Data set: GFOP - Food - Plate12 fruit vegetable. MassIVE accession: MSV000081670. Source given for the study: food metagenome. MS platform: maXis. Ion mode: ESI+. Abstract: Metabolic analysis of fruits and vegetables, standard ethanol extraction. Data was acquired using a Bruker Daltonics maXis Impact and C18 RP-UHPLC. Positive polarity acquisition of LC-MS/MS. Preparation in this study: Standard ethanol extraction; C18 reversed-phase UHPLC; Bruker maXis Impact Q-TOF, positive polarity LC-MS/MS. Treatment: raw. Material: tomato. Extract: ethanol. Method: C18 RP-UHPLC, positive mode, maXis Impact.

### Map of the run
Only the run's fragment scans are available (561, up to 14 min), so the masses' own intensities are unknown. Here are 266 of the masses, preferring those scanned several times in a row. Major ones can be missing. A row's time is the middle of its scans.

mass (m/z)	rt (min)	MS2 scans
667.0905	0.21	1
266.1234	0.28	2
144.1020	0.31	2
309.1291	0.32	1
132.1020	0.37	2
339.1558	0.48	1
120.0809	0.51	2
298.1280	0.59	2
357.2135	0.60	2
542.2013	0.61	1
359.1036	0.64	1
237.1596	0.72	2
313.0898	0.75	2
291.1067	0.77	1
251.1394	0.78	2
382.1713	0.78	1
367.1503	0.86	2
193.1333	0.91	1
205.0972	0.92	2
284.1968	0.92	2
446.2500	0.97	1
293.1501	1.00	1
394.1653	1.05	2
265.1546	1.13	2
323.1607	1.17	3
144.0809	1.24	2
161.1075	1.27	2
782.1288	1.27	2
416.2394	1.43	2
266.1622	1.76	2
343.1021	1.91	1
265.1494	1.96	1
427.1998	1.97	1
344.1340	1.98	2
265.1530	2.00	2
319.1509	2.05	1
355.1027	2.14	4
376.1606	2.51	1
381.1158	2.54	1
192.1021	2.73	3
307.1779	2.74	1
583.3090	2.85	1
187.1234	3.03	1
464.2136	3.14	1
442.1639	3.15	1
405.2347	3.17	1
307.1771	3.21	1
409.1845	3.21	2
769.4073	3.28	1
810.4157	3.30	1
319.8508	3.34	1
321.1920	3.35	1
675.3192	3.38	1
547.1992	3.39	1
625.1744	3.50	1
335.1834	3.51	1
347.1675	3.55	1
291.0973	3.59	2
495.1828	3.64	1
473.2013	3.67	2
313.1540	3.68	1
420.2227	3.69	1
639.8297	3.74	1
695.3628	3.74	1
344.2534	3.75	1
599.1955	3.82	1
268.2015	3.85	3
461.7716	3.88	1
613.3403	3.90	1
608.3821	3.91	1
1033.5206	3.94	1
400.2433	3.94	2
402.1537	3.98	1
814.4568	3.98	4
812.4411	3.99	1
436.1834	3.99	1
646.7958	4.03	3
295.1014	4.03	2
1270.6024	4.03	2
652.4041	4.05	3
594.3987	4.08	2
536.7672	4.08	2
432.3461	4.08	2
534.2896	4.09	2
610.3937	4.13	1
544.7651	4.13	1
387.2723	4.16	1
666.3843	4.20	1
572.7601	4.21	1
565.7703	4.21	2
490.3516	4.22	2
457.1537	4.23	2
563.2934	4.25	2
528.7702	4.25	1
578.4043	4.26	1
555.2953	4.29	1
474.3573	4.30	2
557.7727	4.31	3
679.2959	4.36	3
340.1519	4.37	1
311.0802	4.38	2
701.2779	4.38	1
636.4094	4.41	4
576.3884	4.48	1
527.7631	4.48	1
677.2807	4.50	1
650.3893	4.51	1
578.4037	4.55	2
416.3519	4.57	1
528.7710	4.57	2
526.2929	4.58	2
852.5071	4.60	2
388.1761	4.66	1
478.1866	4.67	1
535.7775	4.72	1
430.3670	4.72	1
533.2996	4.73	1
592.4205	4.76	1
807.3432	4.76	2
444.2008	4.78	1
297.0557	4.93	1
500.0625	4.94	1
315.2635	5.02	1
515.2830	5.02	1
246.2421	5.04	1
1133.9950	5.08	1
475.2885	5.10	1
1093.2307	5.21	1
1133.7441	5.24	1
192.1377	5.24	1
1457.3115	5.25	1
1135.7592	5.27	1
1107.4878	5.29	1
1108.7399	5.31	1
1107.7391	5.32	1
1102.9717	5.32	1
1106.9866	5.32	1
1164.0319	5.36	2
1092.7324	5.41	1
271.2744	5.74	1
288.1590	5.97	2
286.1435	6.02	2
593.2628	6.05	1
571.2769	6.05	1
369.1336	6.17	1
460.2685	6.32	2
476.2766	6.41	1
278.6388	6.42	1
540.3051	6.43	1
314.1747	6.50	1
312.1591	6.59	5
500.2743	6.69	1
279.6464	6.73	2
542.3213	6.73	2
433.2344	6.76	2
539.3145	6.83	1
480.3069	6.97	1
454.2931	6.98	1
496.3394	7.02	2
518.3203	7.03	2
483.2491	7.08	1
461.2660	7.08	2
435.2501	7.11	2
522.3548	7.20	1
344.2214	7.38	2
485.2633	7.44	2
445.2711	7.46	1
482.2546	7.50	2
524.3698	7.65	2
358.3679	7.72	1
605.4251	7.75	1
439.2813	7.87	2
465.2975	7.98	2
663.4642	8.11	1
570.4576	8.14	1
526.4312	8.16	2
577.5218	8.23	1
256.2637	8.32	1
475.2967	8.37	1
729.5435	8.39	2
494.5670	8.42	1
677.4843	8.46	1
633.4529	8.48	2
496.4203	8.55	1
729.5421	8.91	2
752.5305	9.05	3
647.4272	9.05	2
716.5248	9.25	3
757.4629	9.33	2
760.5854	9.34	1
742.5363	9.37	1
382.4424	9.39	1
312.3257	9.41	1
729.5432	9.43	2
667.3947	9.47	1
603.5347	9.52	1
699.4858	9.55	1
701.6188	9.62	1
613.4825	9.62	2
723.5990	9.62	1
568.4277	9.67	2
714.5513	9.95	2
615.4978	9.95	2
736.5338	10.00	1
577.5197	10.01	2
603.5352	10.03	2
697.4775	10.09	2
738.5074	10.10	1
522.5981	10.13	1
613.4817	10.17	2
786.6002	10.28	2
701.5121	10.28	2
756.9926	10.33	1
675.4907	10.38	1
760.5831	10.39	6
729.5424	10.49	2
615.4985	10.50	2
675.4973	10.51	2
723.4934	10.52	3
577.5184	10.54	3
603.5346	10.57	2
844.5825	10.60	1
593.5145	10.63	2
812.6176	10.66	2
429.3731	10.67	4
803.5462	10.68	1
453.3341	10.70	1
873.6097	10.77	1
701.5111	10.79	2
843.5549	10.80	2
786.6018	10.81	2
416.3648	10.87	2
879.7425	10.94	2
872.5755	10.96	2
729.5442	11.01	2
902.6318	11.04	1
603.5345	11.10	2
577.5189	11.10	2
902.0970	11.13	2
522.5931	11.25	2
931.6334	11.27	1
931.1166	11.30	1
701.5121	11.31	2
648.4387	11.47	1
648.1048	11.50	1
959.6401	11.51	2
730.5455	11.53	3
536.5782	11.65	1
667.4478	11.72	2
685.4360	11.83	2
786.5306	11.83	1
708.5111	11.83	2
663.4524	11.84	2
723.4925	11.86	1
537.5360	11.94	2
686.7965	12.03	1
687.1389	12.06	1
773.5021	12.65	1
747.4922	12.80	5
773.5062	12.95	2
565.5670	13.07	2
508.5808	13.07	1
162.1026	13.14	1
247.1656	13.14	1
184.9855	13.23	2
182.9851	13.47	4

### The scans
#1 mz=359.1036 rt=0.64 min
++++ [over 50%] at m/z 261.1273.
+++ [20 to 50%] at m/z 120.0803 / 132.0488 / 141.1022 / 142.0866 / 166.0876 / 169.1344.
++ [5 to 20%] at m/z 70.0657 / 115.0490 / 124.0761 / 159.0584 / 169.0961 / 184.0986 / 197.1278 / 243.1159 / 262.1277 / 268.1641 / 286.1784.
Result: Likely Phosphopantetheine, CC(C)(COP(=O)(O)O)C(O)C(=O)NCCC(=O)NCCS (C11H23N2O7PS, [M+H]+). Likely class: Organic phosphoric acids and derivatives.
Annotated peaks: 70.0657: C4H8N+; 120.0803: C8H10N+; 124.0761: C7H10NO+; 141.1022: C7H13N2O+; 142.0866: C7H12NO2+; 159.0584: C6H11N2OS+; 169.1344: C9H17N2O+; 197.1278: C10H17N2O2+; 261.1273: C11H21N2O3S+ (H3PO4 lost)
Chance of each structure for C11H23N2O7PS [M+H]+: Phosphopantetheine, CC(C)(COP(=O)(O)O)C(O)C(=O)NCCC(=O)NCCS, p=0.77; not listed, p=0.23

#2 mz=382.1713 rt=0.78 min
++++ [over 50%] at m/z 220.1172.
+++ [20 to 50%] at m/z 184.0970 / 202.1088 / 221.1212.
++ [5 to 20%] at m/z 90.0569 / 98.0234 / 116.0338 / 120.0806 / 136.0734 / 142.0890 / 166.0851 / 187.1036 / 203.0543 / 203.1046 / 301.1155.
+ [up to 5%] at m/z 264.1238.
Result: Tentatively CC(C)(COC1OC(CO)C(O)C(O)C1O)C(O)C(=O)NCCC(=O)O or a related isomer (C15H27NO10, [M+H]+).
Annotated peaks: 98.0234: C4H4NO2+; 116.0338: C4H6NO3+; 120.0806: C8H10N+; 184.0970: C9H14NO3+; 203.0543: C8H11O6+; 220.1172: C9H18NO5+; 264.1238: C14H18NO4+
Chance of each structure for C15H27NO10 [M+H]+: CC(C)(COC1OC(CO)C(O)C(O)C1O)C(O)C(=O)NCCC(=O)O, p=0.24; not listed, p=0.76

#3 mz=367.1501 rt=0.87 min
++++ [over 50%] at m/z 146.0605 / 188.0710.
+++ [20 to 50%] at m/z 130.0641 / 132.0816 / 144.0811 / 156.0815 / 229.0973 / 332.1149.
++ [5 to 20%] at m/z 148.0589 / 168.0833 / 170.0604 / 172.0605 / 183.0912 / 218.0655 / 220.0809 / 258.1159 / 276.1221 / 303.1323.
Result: Level 3: C17H22N2O7 | [M+H]+ | 1-beta-D-Glucopyranosyl-L-tryptophan or isomer | C(=O)(O)C(N)Cc1cn(C2OC(CO)C(O)C(O)C2O)c2ccccc12.
Annotated peaks: 132.0816: C9H10N+; 144.0811: C10H10N+; 146.0605: C9H8NO+; 156.0815: C11H10N+; 170.0604: C11H8NO+; 172.0605: C7H10NO4+; 183.0912: C12H11N2+; 188.0710: C11H10NO2+; 218.0655: C8H12NO6+; 220.0809: C8H14NO6+; 229.0973: C13H13N2O2+; 276.1221: C15H18NO4+ (C2H5NO3 lost); 303.1323: C16H19N2O4+ (CH2O2 + H2O lost)

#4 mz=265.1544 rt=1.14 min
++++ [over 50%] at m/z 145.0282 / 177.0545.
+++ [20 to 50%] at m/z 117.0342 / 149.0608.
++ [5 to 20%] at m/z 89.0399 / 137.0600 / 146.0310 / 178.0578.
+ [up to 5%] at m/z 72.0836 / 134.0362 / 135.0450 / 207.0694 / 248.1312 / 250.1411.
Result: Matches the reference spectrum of Feruloylputrescine. Formula C14H20N2O3, ion [M+H]+, structure COc1cc(C=CC(=O)NCCCCN)ccc1O. Belongs to Phenylpropanoids and polyketides > Cinnamic acids and derivatives.
Annotated peaks: 117.0342: C8H5O+; 135.0450: C8H7O2+; 145.0282: C9H5O2+; 177.0545: C10H9O3+ feruloyl acylium

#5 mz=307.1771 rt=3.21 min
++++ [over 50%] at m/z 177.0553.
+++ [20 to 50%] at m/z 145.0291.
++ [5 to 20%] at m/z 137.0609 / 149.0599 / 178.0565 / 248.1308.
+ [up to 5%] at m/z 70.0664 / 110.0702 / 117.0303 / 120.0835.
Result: [M+H]+ of C15H22N4O3. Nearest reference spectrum Feruloyl agmatine, COc1cc(C=CC(=O)NCCCCN=C(N)N)ccc1O; the fit is partial, so an isomer is as likely. Compound class: Phenylpropanoids and polyketides > Cinnamic acids and derivatives.
Annotated peaks: 117.0303: C3H5N2O3+; 145.0291: C9H5O2+; 149.0599: C9H9O2+; 177.0553: C10H9O3+

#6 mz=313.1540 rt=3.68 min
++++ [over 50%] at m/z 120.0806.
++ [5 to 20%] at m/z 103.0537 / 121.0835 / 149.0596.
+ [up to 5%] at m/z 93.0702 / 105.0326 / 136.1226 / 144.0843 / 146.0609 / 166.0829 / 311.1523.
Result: Tentatively Phe-Phe, NC(Cc1ccccc1)C(=O)NC(Cc1ccccc1)C(=O)O or a related isomer (C18H20N2O3, [M+H]+).
Annotated peaks: 103.0537: C8H7+; 105.0326: C7H5O+; 120.0806: C8H10N+; 149.0596: C9H9O2+

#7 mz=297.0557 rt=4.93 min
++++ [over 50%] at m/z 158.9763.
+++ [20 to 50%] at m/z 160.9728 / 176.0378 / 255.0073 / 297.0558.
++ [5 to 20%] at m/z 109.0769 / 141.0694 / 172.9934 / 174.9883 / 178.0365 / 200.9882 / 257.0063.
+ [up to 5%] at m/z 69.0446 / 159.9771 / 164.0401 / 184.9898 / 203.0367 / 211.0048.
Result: [M+H]+ of C14H14Cl2N2O: imazalil, C=CCOC(Cn1ccnc1)c1ccc(Cl)cc1Cl. Likely class: Benzene and substituted derivatives.
Annotated peaks: 69.0446: C3H5N2+; 109.0769: C6H9N2+; 141.0694: C11H9+; 158.9763: C7H5Cl2+; 176.0378: C11H9Cl+•; 203.0367: C11H8ClN2+ (C3H7ClO lost); 255.0073: C11H9Cl2N2O+ (C3H6 lost); 297.0558: C14H15Cl2N2O+ (precursor)
Chance of each structure for C14H14Cl2N2O [M+H]+: imazalil, C=CCOC(Cn1ccnc1)c1ccc(Cl)cc1Cl, p=1.00; not listed, p=0.00

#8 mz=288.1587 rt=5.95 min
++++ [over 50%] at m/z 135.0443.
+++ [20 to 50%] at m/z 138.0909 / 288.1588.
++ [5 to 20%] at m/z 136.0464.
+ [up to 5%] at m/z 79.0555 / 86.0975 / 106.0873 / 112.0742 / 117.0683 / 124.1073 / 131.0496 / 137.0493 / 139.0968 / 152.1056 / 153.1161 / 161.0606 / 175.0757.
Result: Neutral formula C17H21NO3 ([M+H]+); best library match Piperanine, SMILES O=C(C=CCCc1ccc2c(c1)OCO2)N1CCCCC1. Stereochemistry is not determined. Belongs to Benzodioxoles.
Annotated peaks: 131.0496: C9H7O+; 135.0443: C8H7O2+ methylenedioxybenzyl or methoxybenzoyl; 138.0909: C8H12NO+; 161.0606: C10H9O2+; 175.0757: C11H11O2+; 288.1588: C17H22NO3+ (precursor)

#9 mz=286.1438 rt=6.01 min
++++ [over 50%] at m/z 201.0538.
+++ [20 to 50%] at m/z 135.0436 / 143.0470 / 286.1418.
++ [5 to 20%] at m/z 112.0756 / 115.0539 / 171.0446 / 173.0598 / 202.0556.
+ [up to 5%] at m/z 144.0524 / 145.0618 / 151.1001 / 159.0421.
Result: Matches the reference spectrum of Piperine. Formula C17H19NO3, ion [M+H]+, structure O=C(C=CC=Cc1ccc2c(c1)OCO2)N1CCCCC1.
Annotated peaks: 112.0756: C6H10NO+; 115.0539: C9H7+; 135.0436: C8H7O2+; 171.0446: C11H7O2+; 173.0598: C11H9O2+; 201.0538: C12H9O3+ (C5H11N lost); 286.1418: C17H20NO3+ (precursor)

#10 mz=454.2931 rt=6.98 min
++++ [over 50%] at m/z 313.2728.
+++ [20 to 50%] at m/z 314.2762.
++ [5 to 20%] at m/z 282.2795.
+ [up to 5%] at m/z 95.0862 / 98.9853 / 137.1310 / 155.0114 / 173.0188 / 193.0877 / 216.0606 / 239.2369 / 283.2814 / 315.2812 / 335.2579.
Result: Fragments are those of a lysophosphatidylethanolamine. Mass fits LPE 16:0, C21H44NO7P, as [M+H]+.
Annotated peaks: 239.2369: C16H31O+; 282.2795: C18H36NO+; 313.2728: C19H37O3+

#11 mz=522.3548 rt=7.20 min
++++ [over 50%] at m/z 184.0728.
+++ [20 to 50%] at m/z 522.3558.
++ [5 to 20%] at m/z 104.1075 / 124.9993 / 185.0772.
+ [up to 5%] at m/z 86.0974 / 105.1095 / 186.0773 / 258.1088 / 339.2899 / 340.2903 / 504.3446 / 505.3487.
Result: [M+H]+ of LPC 18:1, C26H52NO7P (rule-based lipid annotation).
Annotated peaks: 104.1075: C5H14NO+; 124.9993: C2H6O4P+; 184.0728: C5H15NO4P+; 339.2899: C21H39O3+; 504.3446: C26H51NO6P+ (H2O lost); 522.3558: C26H53NO7P+ (precursor)

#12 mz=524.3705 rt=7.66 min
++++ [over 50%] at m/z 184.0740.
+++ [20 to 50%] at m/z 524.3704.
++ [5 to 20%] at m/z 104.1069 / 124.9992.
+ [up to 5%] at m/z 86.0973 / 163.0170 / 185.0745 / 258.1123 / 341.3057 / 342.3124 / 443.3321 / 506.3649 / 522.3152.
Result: Fragments are those of a lysophosphatidylcholine. Mass fits LPC 18:0, C26H54NO7P, as [M+H]+.
Annotated peaks: 104.1069: C5H14NO+; 124.9992: C2H6O4P+; 184.0740: C5H15NO4P+; 341.3057: C21H41O3+; 524.3704: C26H55NO7P+ (precursor)

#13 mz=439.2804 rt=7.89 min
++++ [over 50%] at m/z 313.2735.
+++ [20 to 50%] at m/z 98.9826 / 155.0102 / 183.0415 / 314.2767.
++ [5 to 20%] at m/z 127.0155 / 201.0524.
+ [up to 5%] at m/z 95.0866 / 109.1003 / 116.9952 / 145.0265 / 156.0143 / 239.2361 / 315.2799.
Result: Tentatively CCCCCCCCCCCCCCCC(=O)OCC(O)COP(=O)(O)OCC or a related isomer (C21H43O7P, [M+H]+). Likely class: Glycerophospholipids.
Annotated peaks: 127.0155: C2H8O4P+; 155.0102: C3H8O5P+; 183.0415: C5H12O5P+; 201.0524: C5H14O6P+; 313.2735: C19H37O3+

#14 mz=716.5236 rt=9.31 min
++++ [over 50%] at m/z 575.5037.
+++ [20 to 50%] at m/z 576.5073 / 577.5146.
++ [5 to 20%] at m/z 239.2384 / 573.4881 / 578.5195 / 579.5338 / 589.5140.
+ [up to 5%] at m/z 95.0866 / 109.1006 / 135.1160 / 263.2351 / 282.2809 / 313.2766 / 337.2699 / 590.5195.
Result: phosphatidylethanolamine; PE 34:2; C39H74NO8P; [M+H]+. Sum composition; the individual chains are not resolved.
Annotated peaks: 573.4881: C37H65O4+; 575.5037: C37H67O4+; 579.5338: C37H71O4+

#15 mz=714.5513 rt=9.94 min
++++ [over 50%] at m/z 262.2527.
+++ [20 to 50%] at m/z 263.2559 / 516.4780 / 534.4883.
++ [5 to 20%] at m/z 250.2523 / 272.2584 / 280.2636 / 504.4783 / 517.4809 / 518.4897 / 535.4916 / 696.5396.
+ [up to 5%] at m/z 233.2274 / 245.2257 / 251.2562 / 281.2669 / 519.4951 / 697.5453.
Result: A weak lead: HexCer 34:2;O3, C40H75NO9, [M+H]+.
Annotated peaks: 245.2257: C18H29+; 250.2523: C17H32N+; 262.2527: C18H32N+; 272.2584: C16H34NO2+; 280.2636: C18H34NO+; 504.4783: C33H62NO2+; 516.4780: C34H62NO2+; 534.4883: C34H64NO3+; 696.5396: C40H74NO8+ (H2O lost)

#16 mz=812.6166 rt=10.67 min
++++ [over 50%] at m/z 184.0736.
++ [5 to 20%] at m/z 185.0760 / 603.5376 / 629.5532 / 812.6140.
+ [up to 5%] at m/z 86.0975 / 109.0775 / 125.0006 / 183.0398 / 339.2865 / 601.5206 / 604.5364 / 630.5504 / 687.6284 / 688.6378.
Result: PC 38:3, C46H86NO8P, [M+H]+; phosphatidylcholine by its class-specific fragments.
Annotated peaks: 184.0736: C5H15NO4P+; 603.5376: C39H71O4+; 812.6140: C46H87NO8P+ (precursor)

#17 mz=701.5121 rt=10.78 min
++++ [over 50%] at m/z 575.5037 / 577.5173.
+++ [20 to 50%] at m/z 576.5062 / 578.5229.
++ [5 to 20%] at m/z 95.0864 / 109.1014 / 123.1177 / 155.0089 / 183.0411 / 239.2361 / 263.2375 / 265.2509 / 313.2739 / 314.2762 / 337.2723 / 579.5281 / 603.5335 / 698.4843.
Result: Tentatively CCCCCC=CCC=CCCCCCCCC(=O)OCC(COP(=O)(O)OCC)OC(=O)CCCCCCCCCCCCCCC or a related isomer (C39H73O8P, [M+H]+). Likely class: Glycerophospholipids.
Annotated peaks: 95.0864: C7H11+; 109.1014: C8H13+; 123.1177: C9H15+; 183.0411: C5H12O5P+; 239.2361: C16H31O+; 263.2375: C18H31O+; 313.2739: C19H37O3+; 337.2723: C21H37O3+; 575.5037: C37H67O4+; 577.5173: C37H69O4+; 603.5335: C39H71O4+ (H3PO4 lost)

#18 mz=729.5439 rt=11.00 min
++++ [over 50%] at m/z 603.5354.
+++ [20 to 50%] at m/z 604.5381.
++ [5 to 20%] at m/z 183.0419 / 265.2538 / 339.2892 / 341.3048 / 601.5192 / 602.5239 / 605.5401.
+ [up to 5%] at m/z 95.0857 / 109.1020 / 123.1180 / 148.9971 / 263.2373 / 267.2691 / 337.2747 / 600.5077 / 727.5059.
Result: Tentatively CCCCCC=CCC=CCCCCCCCC(=O)OC(COC(=O)CCCCCCCCCCCCCCCCC)COP(=O)(O)OCC or a related isomer (C41H77O8P, [M+H]+).
Annotated peaks: 109.1020: C8H13+; 183.0419: C5H12O5P+; 263.2373: C18H31O+; 265.2538: C18H33O+; 339.2892: C21H39O3+; 341.3048: C21H41O3+; 601.5192: C39H69O4+; 603.5354: C39H71O4+

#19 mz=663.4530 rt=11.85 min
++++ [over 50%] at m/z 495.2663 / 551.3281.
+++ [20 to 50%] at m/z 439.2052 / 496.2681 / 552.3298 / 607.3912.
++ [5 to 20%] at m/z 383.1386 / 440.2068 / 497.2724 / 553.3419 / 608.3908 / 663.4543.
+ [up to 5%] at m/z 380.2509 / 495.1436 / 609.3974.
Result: Level 2: Tris(2,4-di-tert-butylphenyl)phosphate | C42H63O4P | [M+H]+ | CC(C)(C)c1ccc(OP(=O)(Oc2ccc(C(C)(C)C)cc2C(C)(C)C)Oc2ccc(C(C)(C)C)cc2C(C)(C)C)c(C(C)(C)C)c1.
Annotated peaks: 383.1386: C22H24O4P+; 439.2052: C26H32O4P+; 495.2663: C30H40O4P+; 551.3281: C34H48O4P+; 607.3912: C38H56O4P+ (C4H8 lost); 663.4543: C42H64O4P+ (precursor)

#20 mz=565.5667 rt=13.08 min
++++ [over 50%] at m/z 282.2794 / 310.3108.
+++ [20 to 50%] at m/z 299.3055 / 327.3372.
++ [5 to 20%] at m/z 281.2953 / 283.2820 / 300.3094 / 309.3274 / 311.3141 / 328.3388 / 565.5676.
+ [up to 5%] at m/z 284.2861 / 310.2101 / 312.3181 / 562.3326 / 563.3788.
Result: Tentatively N-[2-(hexadecanoylamino)ethyl]octadecanamide, CCCCCCCCCCCCCCCCCC(=O)NCCNC(=O)CCCCCCCCCCCCCCC or a related isomer (C36H72N2O2, [M+H]+).
Annotated peaks: 281.2953: C18H37N2+; 282.2794: C18H36NO+; 299.3055: C18H39N2O+; 309.3274: C20H41N2+; 310.3108: C20H40NO+; 327.3372: C20H43N2O+; 565.5676: C36H73N2O2+ (precursor)

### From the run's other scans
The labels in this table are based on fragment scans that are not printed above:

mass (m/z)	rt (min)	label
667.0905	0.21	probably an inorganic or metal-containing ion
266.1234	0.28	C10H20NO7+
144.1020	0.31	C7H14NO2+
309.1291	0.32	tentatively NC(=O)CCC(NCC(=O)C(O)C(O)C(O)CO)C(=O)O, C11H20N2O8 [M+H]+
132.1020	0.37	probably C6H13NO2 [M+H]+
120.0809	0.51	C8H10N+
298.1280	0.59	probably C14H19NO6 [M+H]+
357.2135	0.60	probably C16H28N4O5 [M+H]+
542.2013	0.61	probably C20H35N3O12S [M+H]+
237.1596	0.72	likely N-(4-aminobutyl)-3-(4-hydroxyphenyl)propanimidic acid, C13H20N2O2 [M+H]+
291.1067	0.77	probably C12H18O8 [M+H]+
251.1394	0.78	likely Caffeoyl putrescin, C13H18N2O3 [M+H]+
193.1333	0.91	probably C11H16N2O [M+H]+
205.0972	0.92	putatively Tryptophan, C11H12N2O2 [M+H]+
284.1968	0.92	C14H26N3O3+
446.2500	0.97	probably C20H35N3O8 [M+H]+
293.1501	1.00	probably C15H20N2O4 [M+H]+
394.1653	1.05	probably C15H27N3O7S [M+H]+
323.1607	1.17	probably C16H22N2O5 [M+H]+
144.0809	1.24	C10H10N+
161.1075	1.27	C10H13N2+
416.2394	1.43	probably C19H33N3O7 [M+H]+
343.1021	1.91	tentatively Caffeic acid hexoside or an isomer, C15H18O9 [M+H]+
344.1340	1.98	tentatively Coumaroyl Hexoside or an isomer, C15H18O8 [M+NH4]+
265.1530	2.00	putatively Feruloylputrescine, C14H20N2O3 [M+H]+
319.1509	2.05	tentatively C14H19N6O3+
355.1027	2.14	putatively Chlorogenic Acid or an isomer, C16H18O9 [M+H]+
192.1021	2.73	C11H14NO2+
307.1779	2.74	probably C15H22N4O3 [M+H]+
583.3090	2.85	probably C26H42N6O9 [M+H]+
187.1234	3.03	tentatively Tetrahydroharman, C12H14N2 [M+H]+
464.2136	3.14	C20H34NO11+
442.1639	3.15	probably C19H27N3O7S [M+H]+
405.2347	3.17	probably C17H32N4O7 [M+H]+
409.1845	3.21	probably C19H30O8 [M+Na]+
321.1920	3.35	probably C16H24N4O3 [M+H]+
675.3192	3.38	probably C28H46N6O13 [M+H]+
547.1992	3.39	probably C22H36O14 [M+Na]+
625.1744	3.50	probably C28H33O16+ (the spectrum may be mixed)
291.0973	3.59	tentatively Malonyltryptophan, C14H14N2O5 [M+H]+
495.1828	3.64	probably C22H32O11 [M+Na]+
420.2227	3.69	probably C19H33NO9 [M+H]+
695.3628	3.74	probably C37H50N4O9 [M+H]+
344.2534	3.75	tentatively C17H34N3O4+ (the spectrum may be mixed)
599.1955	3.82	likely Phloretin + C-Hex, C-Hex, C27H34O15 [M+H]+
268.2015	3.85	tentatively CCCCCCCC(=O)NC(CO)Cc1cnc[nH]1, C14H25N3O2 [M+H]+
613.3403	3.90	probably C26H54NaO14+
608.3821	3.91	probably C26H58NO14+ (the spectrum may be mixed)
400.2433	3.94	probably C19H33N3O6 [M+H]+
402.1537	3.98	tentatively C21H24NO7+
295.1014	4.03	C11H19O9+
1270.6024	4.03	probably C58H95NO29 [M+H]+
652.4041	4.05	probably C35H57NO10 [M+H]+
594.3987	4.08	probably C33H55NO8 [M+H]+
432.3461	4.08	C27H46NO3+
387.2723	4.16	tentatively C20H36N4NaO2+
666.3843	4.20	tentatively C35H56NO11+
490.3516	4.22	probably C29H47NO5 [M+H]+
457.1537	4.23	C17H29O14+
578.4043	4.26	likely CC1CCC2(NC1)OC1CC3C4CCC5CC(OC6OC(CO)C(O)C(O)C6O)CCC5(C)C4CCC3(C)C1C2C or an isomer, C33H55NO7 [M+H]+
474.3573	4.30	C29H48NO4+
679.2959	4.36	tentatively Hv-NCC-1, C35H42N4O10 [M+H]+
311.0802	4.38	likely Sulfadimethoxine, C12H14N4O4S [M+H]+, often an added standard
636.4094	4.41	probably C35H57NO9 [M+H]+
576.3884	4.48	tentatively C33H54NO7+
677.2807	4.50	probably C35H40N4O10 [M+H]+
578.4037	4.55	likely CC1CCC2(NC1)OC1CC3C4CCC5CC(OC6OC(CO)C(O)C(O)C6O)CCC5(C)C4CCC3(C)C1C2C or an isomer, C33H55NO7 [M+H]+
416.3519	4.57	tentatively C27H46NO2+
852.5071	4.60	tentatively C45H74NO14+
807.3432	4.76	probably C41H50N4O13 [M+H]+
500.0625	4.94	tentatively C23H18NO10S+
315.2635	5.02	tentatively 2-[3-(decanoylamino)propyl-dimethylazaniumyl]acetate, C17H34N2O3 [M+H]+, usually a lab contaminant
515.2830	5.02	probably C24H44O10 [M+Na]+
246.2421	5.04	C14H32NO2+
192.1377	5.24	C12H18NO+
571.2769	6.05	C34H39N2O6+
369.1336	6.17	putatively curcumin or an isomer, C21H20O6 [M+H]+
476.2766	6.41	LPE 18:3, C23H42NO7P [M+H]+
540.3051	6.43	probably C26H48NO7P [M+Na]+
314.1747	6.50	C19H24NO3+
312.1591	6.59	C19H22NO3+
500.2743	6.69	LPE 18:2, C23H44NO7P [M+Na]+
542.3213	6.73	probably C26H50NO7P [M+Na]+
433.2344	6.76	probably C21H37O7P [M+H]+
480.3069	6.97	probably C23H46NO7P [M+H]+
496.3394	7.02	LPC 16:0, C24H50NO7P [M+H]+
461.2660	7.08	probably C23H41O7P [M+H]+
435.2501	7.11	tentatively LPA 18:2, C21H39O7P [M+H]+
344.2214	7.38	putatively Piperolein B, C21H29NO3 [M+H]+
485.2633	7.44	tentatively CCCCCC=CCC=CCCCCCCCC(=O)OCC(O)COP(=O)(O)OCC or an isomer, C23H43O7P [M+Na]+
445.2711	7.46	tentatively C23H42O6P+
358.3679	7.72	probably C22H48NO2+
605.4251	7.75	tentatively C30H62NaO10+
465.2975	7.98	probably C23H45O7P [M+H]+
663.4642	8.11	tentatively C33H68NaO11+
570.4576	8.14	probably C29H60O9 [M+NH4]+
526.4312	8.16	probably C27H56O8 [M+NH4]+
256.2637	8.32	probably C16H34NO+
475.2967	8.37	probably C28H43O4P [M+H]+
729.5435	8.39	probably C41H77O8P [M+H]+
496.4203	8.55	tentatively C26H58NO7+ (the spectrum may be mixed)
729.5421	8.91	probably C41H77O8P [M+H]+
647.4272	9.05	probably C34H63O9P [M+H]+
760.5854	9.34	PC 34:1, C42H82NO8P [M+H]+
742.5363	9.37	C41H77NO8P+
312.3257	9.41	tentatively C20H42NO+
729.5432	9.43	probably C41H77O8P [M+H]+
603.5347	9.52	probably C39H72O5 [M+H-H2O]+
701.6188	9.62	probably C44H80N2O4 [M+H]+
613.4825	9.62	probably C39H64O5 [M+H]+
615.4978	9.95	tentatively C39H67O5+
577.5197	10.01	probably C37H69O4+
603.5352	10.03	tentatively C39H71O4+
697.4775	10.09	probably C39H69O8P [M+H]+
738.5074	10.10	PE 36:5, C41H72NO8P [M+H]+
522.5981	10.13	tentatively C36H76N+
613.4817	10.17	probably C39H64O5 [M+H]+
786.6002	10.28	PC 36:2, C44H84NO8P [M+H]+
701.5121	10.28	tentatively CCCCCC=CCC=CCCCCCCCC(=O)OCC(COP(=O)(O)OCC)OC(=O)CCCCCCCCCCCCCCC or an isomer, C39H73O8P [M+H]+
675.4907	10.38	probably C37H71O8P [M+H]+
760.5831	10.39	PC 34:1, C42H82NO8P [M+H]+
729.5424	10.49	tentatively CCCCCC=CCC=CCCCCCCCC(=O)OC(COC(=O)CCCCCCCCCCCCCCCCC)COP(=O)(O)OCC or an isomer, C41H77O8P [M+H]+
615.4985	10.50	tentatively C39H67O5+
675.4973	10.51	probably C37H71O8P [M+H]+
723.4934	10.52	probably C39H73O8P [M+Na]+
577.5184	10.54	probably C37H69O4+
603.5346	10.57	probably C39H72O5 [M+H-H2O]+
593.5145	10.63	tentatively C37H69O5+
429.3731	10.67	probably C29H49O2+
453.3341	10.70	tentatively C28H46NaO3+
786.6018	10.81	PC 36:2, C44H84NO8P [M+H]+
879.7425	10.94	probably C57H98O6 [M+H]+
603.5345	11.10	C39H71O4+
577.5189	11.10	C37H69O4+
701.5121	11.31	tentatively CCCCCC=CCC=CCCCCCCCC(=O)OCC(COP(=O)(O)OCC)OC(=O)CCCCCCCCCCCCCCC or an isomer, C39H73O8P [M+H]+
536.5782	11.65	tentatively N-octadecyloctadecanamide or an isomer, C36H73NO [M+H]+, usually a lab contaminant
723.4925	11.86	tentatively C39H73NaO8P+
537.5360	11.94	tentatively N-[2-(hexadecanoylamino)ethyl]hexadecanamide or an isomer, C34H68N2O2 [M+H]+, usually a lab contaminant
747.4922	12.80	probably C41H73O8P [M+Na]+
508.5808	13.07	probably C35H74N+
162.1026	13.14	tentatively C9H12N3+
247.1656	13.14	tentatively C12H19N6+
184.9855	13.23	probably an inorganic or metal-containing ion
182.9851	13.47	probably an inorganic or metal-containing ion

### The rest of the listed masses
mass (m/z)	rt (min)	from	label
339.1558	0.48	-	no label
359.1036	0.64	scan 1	likely Phosphopantetheine, C11H23N2O7PS [M+H]+
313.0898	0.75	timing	probably [M+Na]+ of the molecule that gives 291.1067 (C12H18O8)
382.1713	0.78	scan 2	tentatively CC(C)(COC1OC(CO)C(O)C(O)C1O)C(O)C(=O)NCCC(=O)O or an isomer, C15H27NO10 [M+H]+
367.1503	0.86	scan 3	tentatively 1-beta-D-Glucopyranosyl-L-tryptophan or an isomer, C17H22N2O7 [M+H]+
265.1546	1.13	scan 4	putatively Feruloylputrescine, C14H20N2O3 [M+H]+
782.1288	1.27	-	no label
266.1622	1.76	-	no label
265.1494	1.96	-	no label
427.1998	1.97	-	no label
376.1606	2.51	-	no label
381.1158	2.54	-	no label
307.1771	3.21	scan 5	tentatively Feruloyl agmatine or an isomer, C15H22N4O3 [M+H]+
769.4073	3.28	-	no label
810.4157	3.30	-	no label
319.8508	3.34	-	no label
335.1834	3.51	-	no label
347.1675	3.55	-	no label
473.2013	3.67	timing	probably [M+H]+ of the molecule that gives 495.1828 (C22H32O11)
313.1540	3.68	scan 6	tentatively Phe-Phe or an isomer, C18H20N2O3 [M+H]+
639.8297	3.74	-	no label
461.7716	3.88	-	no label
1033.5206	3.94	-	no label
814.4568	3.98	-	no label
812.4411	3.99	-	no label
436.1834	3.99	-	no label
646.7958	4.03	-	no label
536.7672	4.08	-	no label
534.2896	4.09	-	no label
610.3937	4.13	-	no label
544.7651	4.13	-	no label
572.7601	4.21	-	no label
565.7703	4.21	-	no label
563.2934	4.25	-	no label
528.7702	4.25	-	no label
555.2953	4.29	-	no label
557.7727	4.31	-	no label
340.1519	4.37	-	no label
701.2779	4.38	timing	probably [M+Na]+ of the molecule that gives 679.2959 (tentatively Hv-NCC-1)
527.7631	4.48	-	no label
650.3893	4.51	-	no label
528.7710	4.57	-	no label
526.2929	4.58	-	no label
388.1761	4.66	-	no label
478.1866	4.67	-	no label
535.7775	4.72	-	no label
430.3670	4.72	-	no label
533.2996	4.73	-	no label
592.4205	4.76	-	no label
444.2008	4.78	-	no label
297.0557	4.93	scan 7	imazalil, C14H14Cl2N2O [M+H]+
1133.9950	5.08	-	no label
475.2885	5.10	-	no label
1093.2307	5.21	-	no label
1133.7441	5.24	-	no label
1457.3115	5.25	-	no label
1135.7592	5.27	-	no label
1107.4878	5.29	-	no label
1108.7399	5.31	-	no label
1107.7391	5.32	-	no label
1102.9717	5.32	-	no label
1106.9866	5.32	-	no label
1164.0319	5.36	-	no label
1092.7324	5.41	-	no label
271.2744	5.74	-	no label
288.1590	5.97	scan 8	putatively Piperanine, C17H21NO3 [M+H]+
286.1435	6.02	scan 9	putatively Piperine, C17H19NO3 [M+H]+
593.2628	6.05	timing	probably [2M+Na]+ of the molecule that gives 286.1435 (putatively Piperine)
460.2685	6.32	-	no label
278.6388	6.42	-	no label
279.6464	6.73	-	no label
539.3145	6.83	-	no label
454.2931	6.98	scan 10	LPE 16:0, C21H44NO7P [M+H]+
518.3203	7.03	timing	probably [M+Na]+ of the molecule that gives 496.3394 (LPC 16:0)
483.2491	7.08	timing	probably [M+Na]+ of the molecule that gives 461.2660 (C23H41O7P)
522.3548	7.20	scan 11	LPC 18:1, C26H52NO7P [M+H]+
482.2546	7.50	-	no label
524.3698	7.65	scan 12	LPC 18:0, C26H54NO7P [M+H]+
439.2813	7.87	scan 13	tentatively CCCCCCCCCCCCCCCC(=O)OCC(O)COP(=O)(O)OCC or an isomer, C21H43O7P [M+H]+
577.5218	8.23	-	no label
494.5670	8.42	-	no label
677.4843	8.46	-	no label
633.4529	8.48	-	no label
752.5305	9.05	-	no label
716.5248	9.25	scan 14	PE 34:2, C39H74NO8P [M+H]+
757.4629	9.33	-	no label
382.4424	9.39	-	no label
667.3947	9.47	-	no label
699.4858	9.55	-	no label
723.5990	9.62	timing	probably [M+Na]+ of the molecule that gives 701.6188 (C44H80N2O4)
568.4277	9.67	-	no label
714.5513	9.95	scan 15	tentatively HexCer 34:2;O3, C40H75NO9 [M+H]+
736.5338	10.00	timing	probably [M+Na]+ of the molecule that gives 714.5513 (tentatively HexCer 34:2;O3)
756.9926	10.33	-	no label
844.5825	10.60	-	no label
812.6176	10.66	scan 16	PC 38:3, C46H86NO8P [M+H]+
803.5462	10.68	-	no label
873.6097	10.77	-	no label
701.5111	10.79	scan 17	tentatively CCCCCC=CCC=CCCCCCCCC(=O)OCC(COP(=O)(O)OCC)OC(=O)CCCCCCCCCCCCCCC or an isomer, C39H73O8P [M+H]+
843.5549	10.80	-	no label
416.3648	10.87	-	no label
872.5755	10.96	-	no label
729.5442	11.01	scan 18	tentatively CCCCCC=CCC=CCCCCCCCC(=O)OC(COC(=O)CCCCCCCCCCCCCCCCC)COP(=O)(O)OCC or an isomer, C41H77O8P [M+H]+
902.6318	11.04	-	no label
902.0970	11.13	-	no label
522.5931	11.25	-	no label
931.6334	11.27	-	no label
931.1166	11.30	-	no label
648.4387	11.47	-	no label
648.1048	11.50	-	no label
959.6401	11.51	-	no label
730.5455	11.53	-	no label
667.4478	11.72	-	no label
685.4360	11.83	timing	probably [M+Na]+ of the molecule that gives 663.4524 (putatively Tris(2,4-di-tert-butylphenyl)phosphate), usually a lab contaminant
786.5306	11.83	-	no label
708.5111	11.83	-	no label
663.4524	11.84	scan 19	putatively Tris(2,4-di-tert-butylphenyl)phosphate, C42H63O4P [M+H]+, usually a lab contaminant
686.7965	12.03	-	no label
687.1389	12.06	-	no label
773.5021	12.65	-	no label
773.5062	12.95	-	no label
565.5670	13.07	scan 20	tentatively N-[2-(hexadecanoylamino)ethyl]octadecanamide or an isomer, C36H72N2O2 [M+H]+, usually a lab contaminant

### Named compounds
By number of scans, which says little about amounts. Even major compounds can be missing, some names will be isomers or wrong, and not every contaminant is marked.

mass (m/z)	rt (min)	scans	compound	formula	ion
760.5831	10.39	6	PC 34:1	C42H82NO8P	[M+H]+
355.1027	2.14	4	putatively Chlorogenic Acid or an isomer	C16H18O9	[M+H]+
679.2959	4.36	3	tentatively Hv-NCC-1	C35H42N4O10	[M+H]+
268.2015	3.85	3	tentatively CCCCCCCC(=O)NC(CO)Cc1cnc[nH]1	C14H25N3O2	[M+H]+
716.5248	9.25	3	PE 34:2	C39H74NO8P	[M+H]+
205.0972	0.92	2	putatively Tryptophan	C11H12N2O2	[M+H]+
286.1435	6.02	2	putatively Piperine	C17H19NO3	[M+H]+
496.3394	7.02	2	LPC 16:0	C24H50NO7P	[M+H]+
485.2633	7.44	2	tentatively CCCCCC=CCC=CCCCCCCCC(=O)OCC(O)COP(=O)(O)OCC or an isomer	C23H43O7P	[M+Na]+
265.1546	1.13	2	putatively Feruloylputrescine	C14H20N2O3	[M+H]+
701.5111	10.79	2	tentatively CCCCCC=CCC=CCCCCCCCC(=O)OCC(COP(=O)(O)OCC)OC(=O)CCCCCCCCCCCCCCC or an isomer	C39H73O8P	[M+H]+
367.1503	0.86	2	tentatively 1-beta-D-Glucopyranosyl-L-tryptophan or an isomer	C17H22N2O7	[M+H]+
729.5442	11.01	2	tentatively CCCCCC=CCC=CCCCCCCCC(=O)OC(COC(=O)CCCCCCCCCCCCCCCCC)COP(=O)(O)OCC or an isomer	C41H77O8P	[M+H]+
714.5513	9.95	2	tentatively HexCer 34:2;O3	C40H75NO9	[M+H]+
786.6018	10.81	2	PC 36:2	C44H84NO8P	[M+H]+
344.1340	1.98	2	tentatively Coumaroyl Hexoside or an isomer	C15H18O8	[M+NH4]+
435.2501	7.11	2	tentatively LPA 18:2	C21H39O7P	[M+H]+
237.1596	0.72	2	likely N-(4-aminobutyl)-3-(4-hydroxyphenyl)propanimidic acid	C13H20N2O2	[M+H]+
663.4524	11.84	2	putatively Tris(2,4-di-tert-butylphenyl)phosphate, usually a lab contaminant	C42H63O4P	[M+H]+
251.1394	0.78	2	likely Caffeoyl putrescin	C13H18N2O3	[M+H]+
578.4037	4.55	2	likely CC1CCC2(NC1)OC1CC3C4CCC5CC(OC6OC(CO)C(O)C(O)C6O)CCC5(C)C4CCC3(C)C1C2C or an isomer	C33H55NO7	[M+H]+
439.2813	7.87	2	tentatively CCCCCCCCCCCCCCCC(=O)OCC(O)COP(=O)(O)OCC or an isomer	C21H43O7P	[M+H]+
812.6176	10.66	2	PC 38:3	C46H86NO8P	[M+H]+
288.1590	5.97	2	putatively Piperanine	C17H21NO3	[M+H]+
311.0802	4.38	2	likely Sulfadimethoxine, often an added standard	C12H14N4O4S	[M+H]+
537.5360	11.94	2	tentatively N-[2-(hexadecanoylamino)ethyl]hexadecanamide or an isomer, usually a lab contaminant	C34H68N2O2	[M+H]+
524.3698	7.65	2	LPC 18:0	C26H54NO7P	[M+H]+
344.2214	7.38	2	putatively Piperolein B	C21H29NO3	[M+H]+
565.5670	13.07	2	tentatively N-[2-(hexadecanoylamino)ethyl]octadecanamide or an isomer, usually a lab contaminant	C36H72N2O2	[M+H]+
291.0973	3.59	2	tentatively Malonyltryptophan	C14H14N2O5	[M+H]+
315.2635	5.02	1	tentatively 2-[3-(decanoylamino)propyl-dimethylazaniumyl]acetate, usually a lab contaminant	C17H34N2O3	[M+H]+
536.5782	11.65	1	tentatively N-octadecyloctadecanamide or an isomer, usually a lab contaminant	C36H73NO	[M+H]+
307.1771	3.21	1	tentatively Feruloyl agmatine or an isomer	C15H22N4O3	[M+H]+
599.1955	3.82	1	likely Phloretin + C-Hex, C-Hex	C27H34O15	[M+H]+
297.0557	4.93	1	imazalil	C14H14Cl2N2O	[M+H]+
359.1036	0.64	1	likely Phosphopantetheine	C11H23N2O7PS	[M+H]+
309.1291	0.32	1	tentatively NC(=O)CCC(NCC(=O)C(O)C(O)C(O)CO)C(=O)O	C11H20N2O8	[M+H]+
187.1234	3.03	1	tentatively Tetrahydroharman	C12H14N2	[M+H]+
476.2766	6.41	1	LPE 18:3	C23H42NO7P	[M+H]+
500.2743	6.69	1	LPE 18:2	C23H44NO7P	[M+Na]+
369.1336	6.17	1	putatively curcumin or an isomer	C21H20O6	[M+H]+
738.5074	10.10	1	PE 36:5	C41H72NO8P	[M+H]+
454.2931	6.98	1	LPE 16:0	C21H44NO7P	[M+H]+
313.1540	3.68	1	tentatively Phe-Phe or an isomer	C18H20N2O3	[M+H]+
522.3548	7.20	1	LPC 18:1	C26H52NO7P	[M+H]+
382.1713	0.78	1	tentatively CC(C)(COC1OC(CO)C(O)C(O)C1O)C(O)C(=O)NCCC(=O)O or an isomer	C15H27NO10	[M+H]+
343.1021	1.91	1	tentatively Caffeic acid hexoside or an isomer	C15H18O9	[M+H]+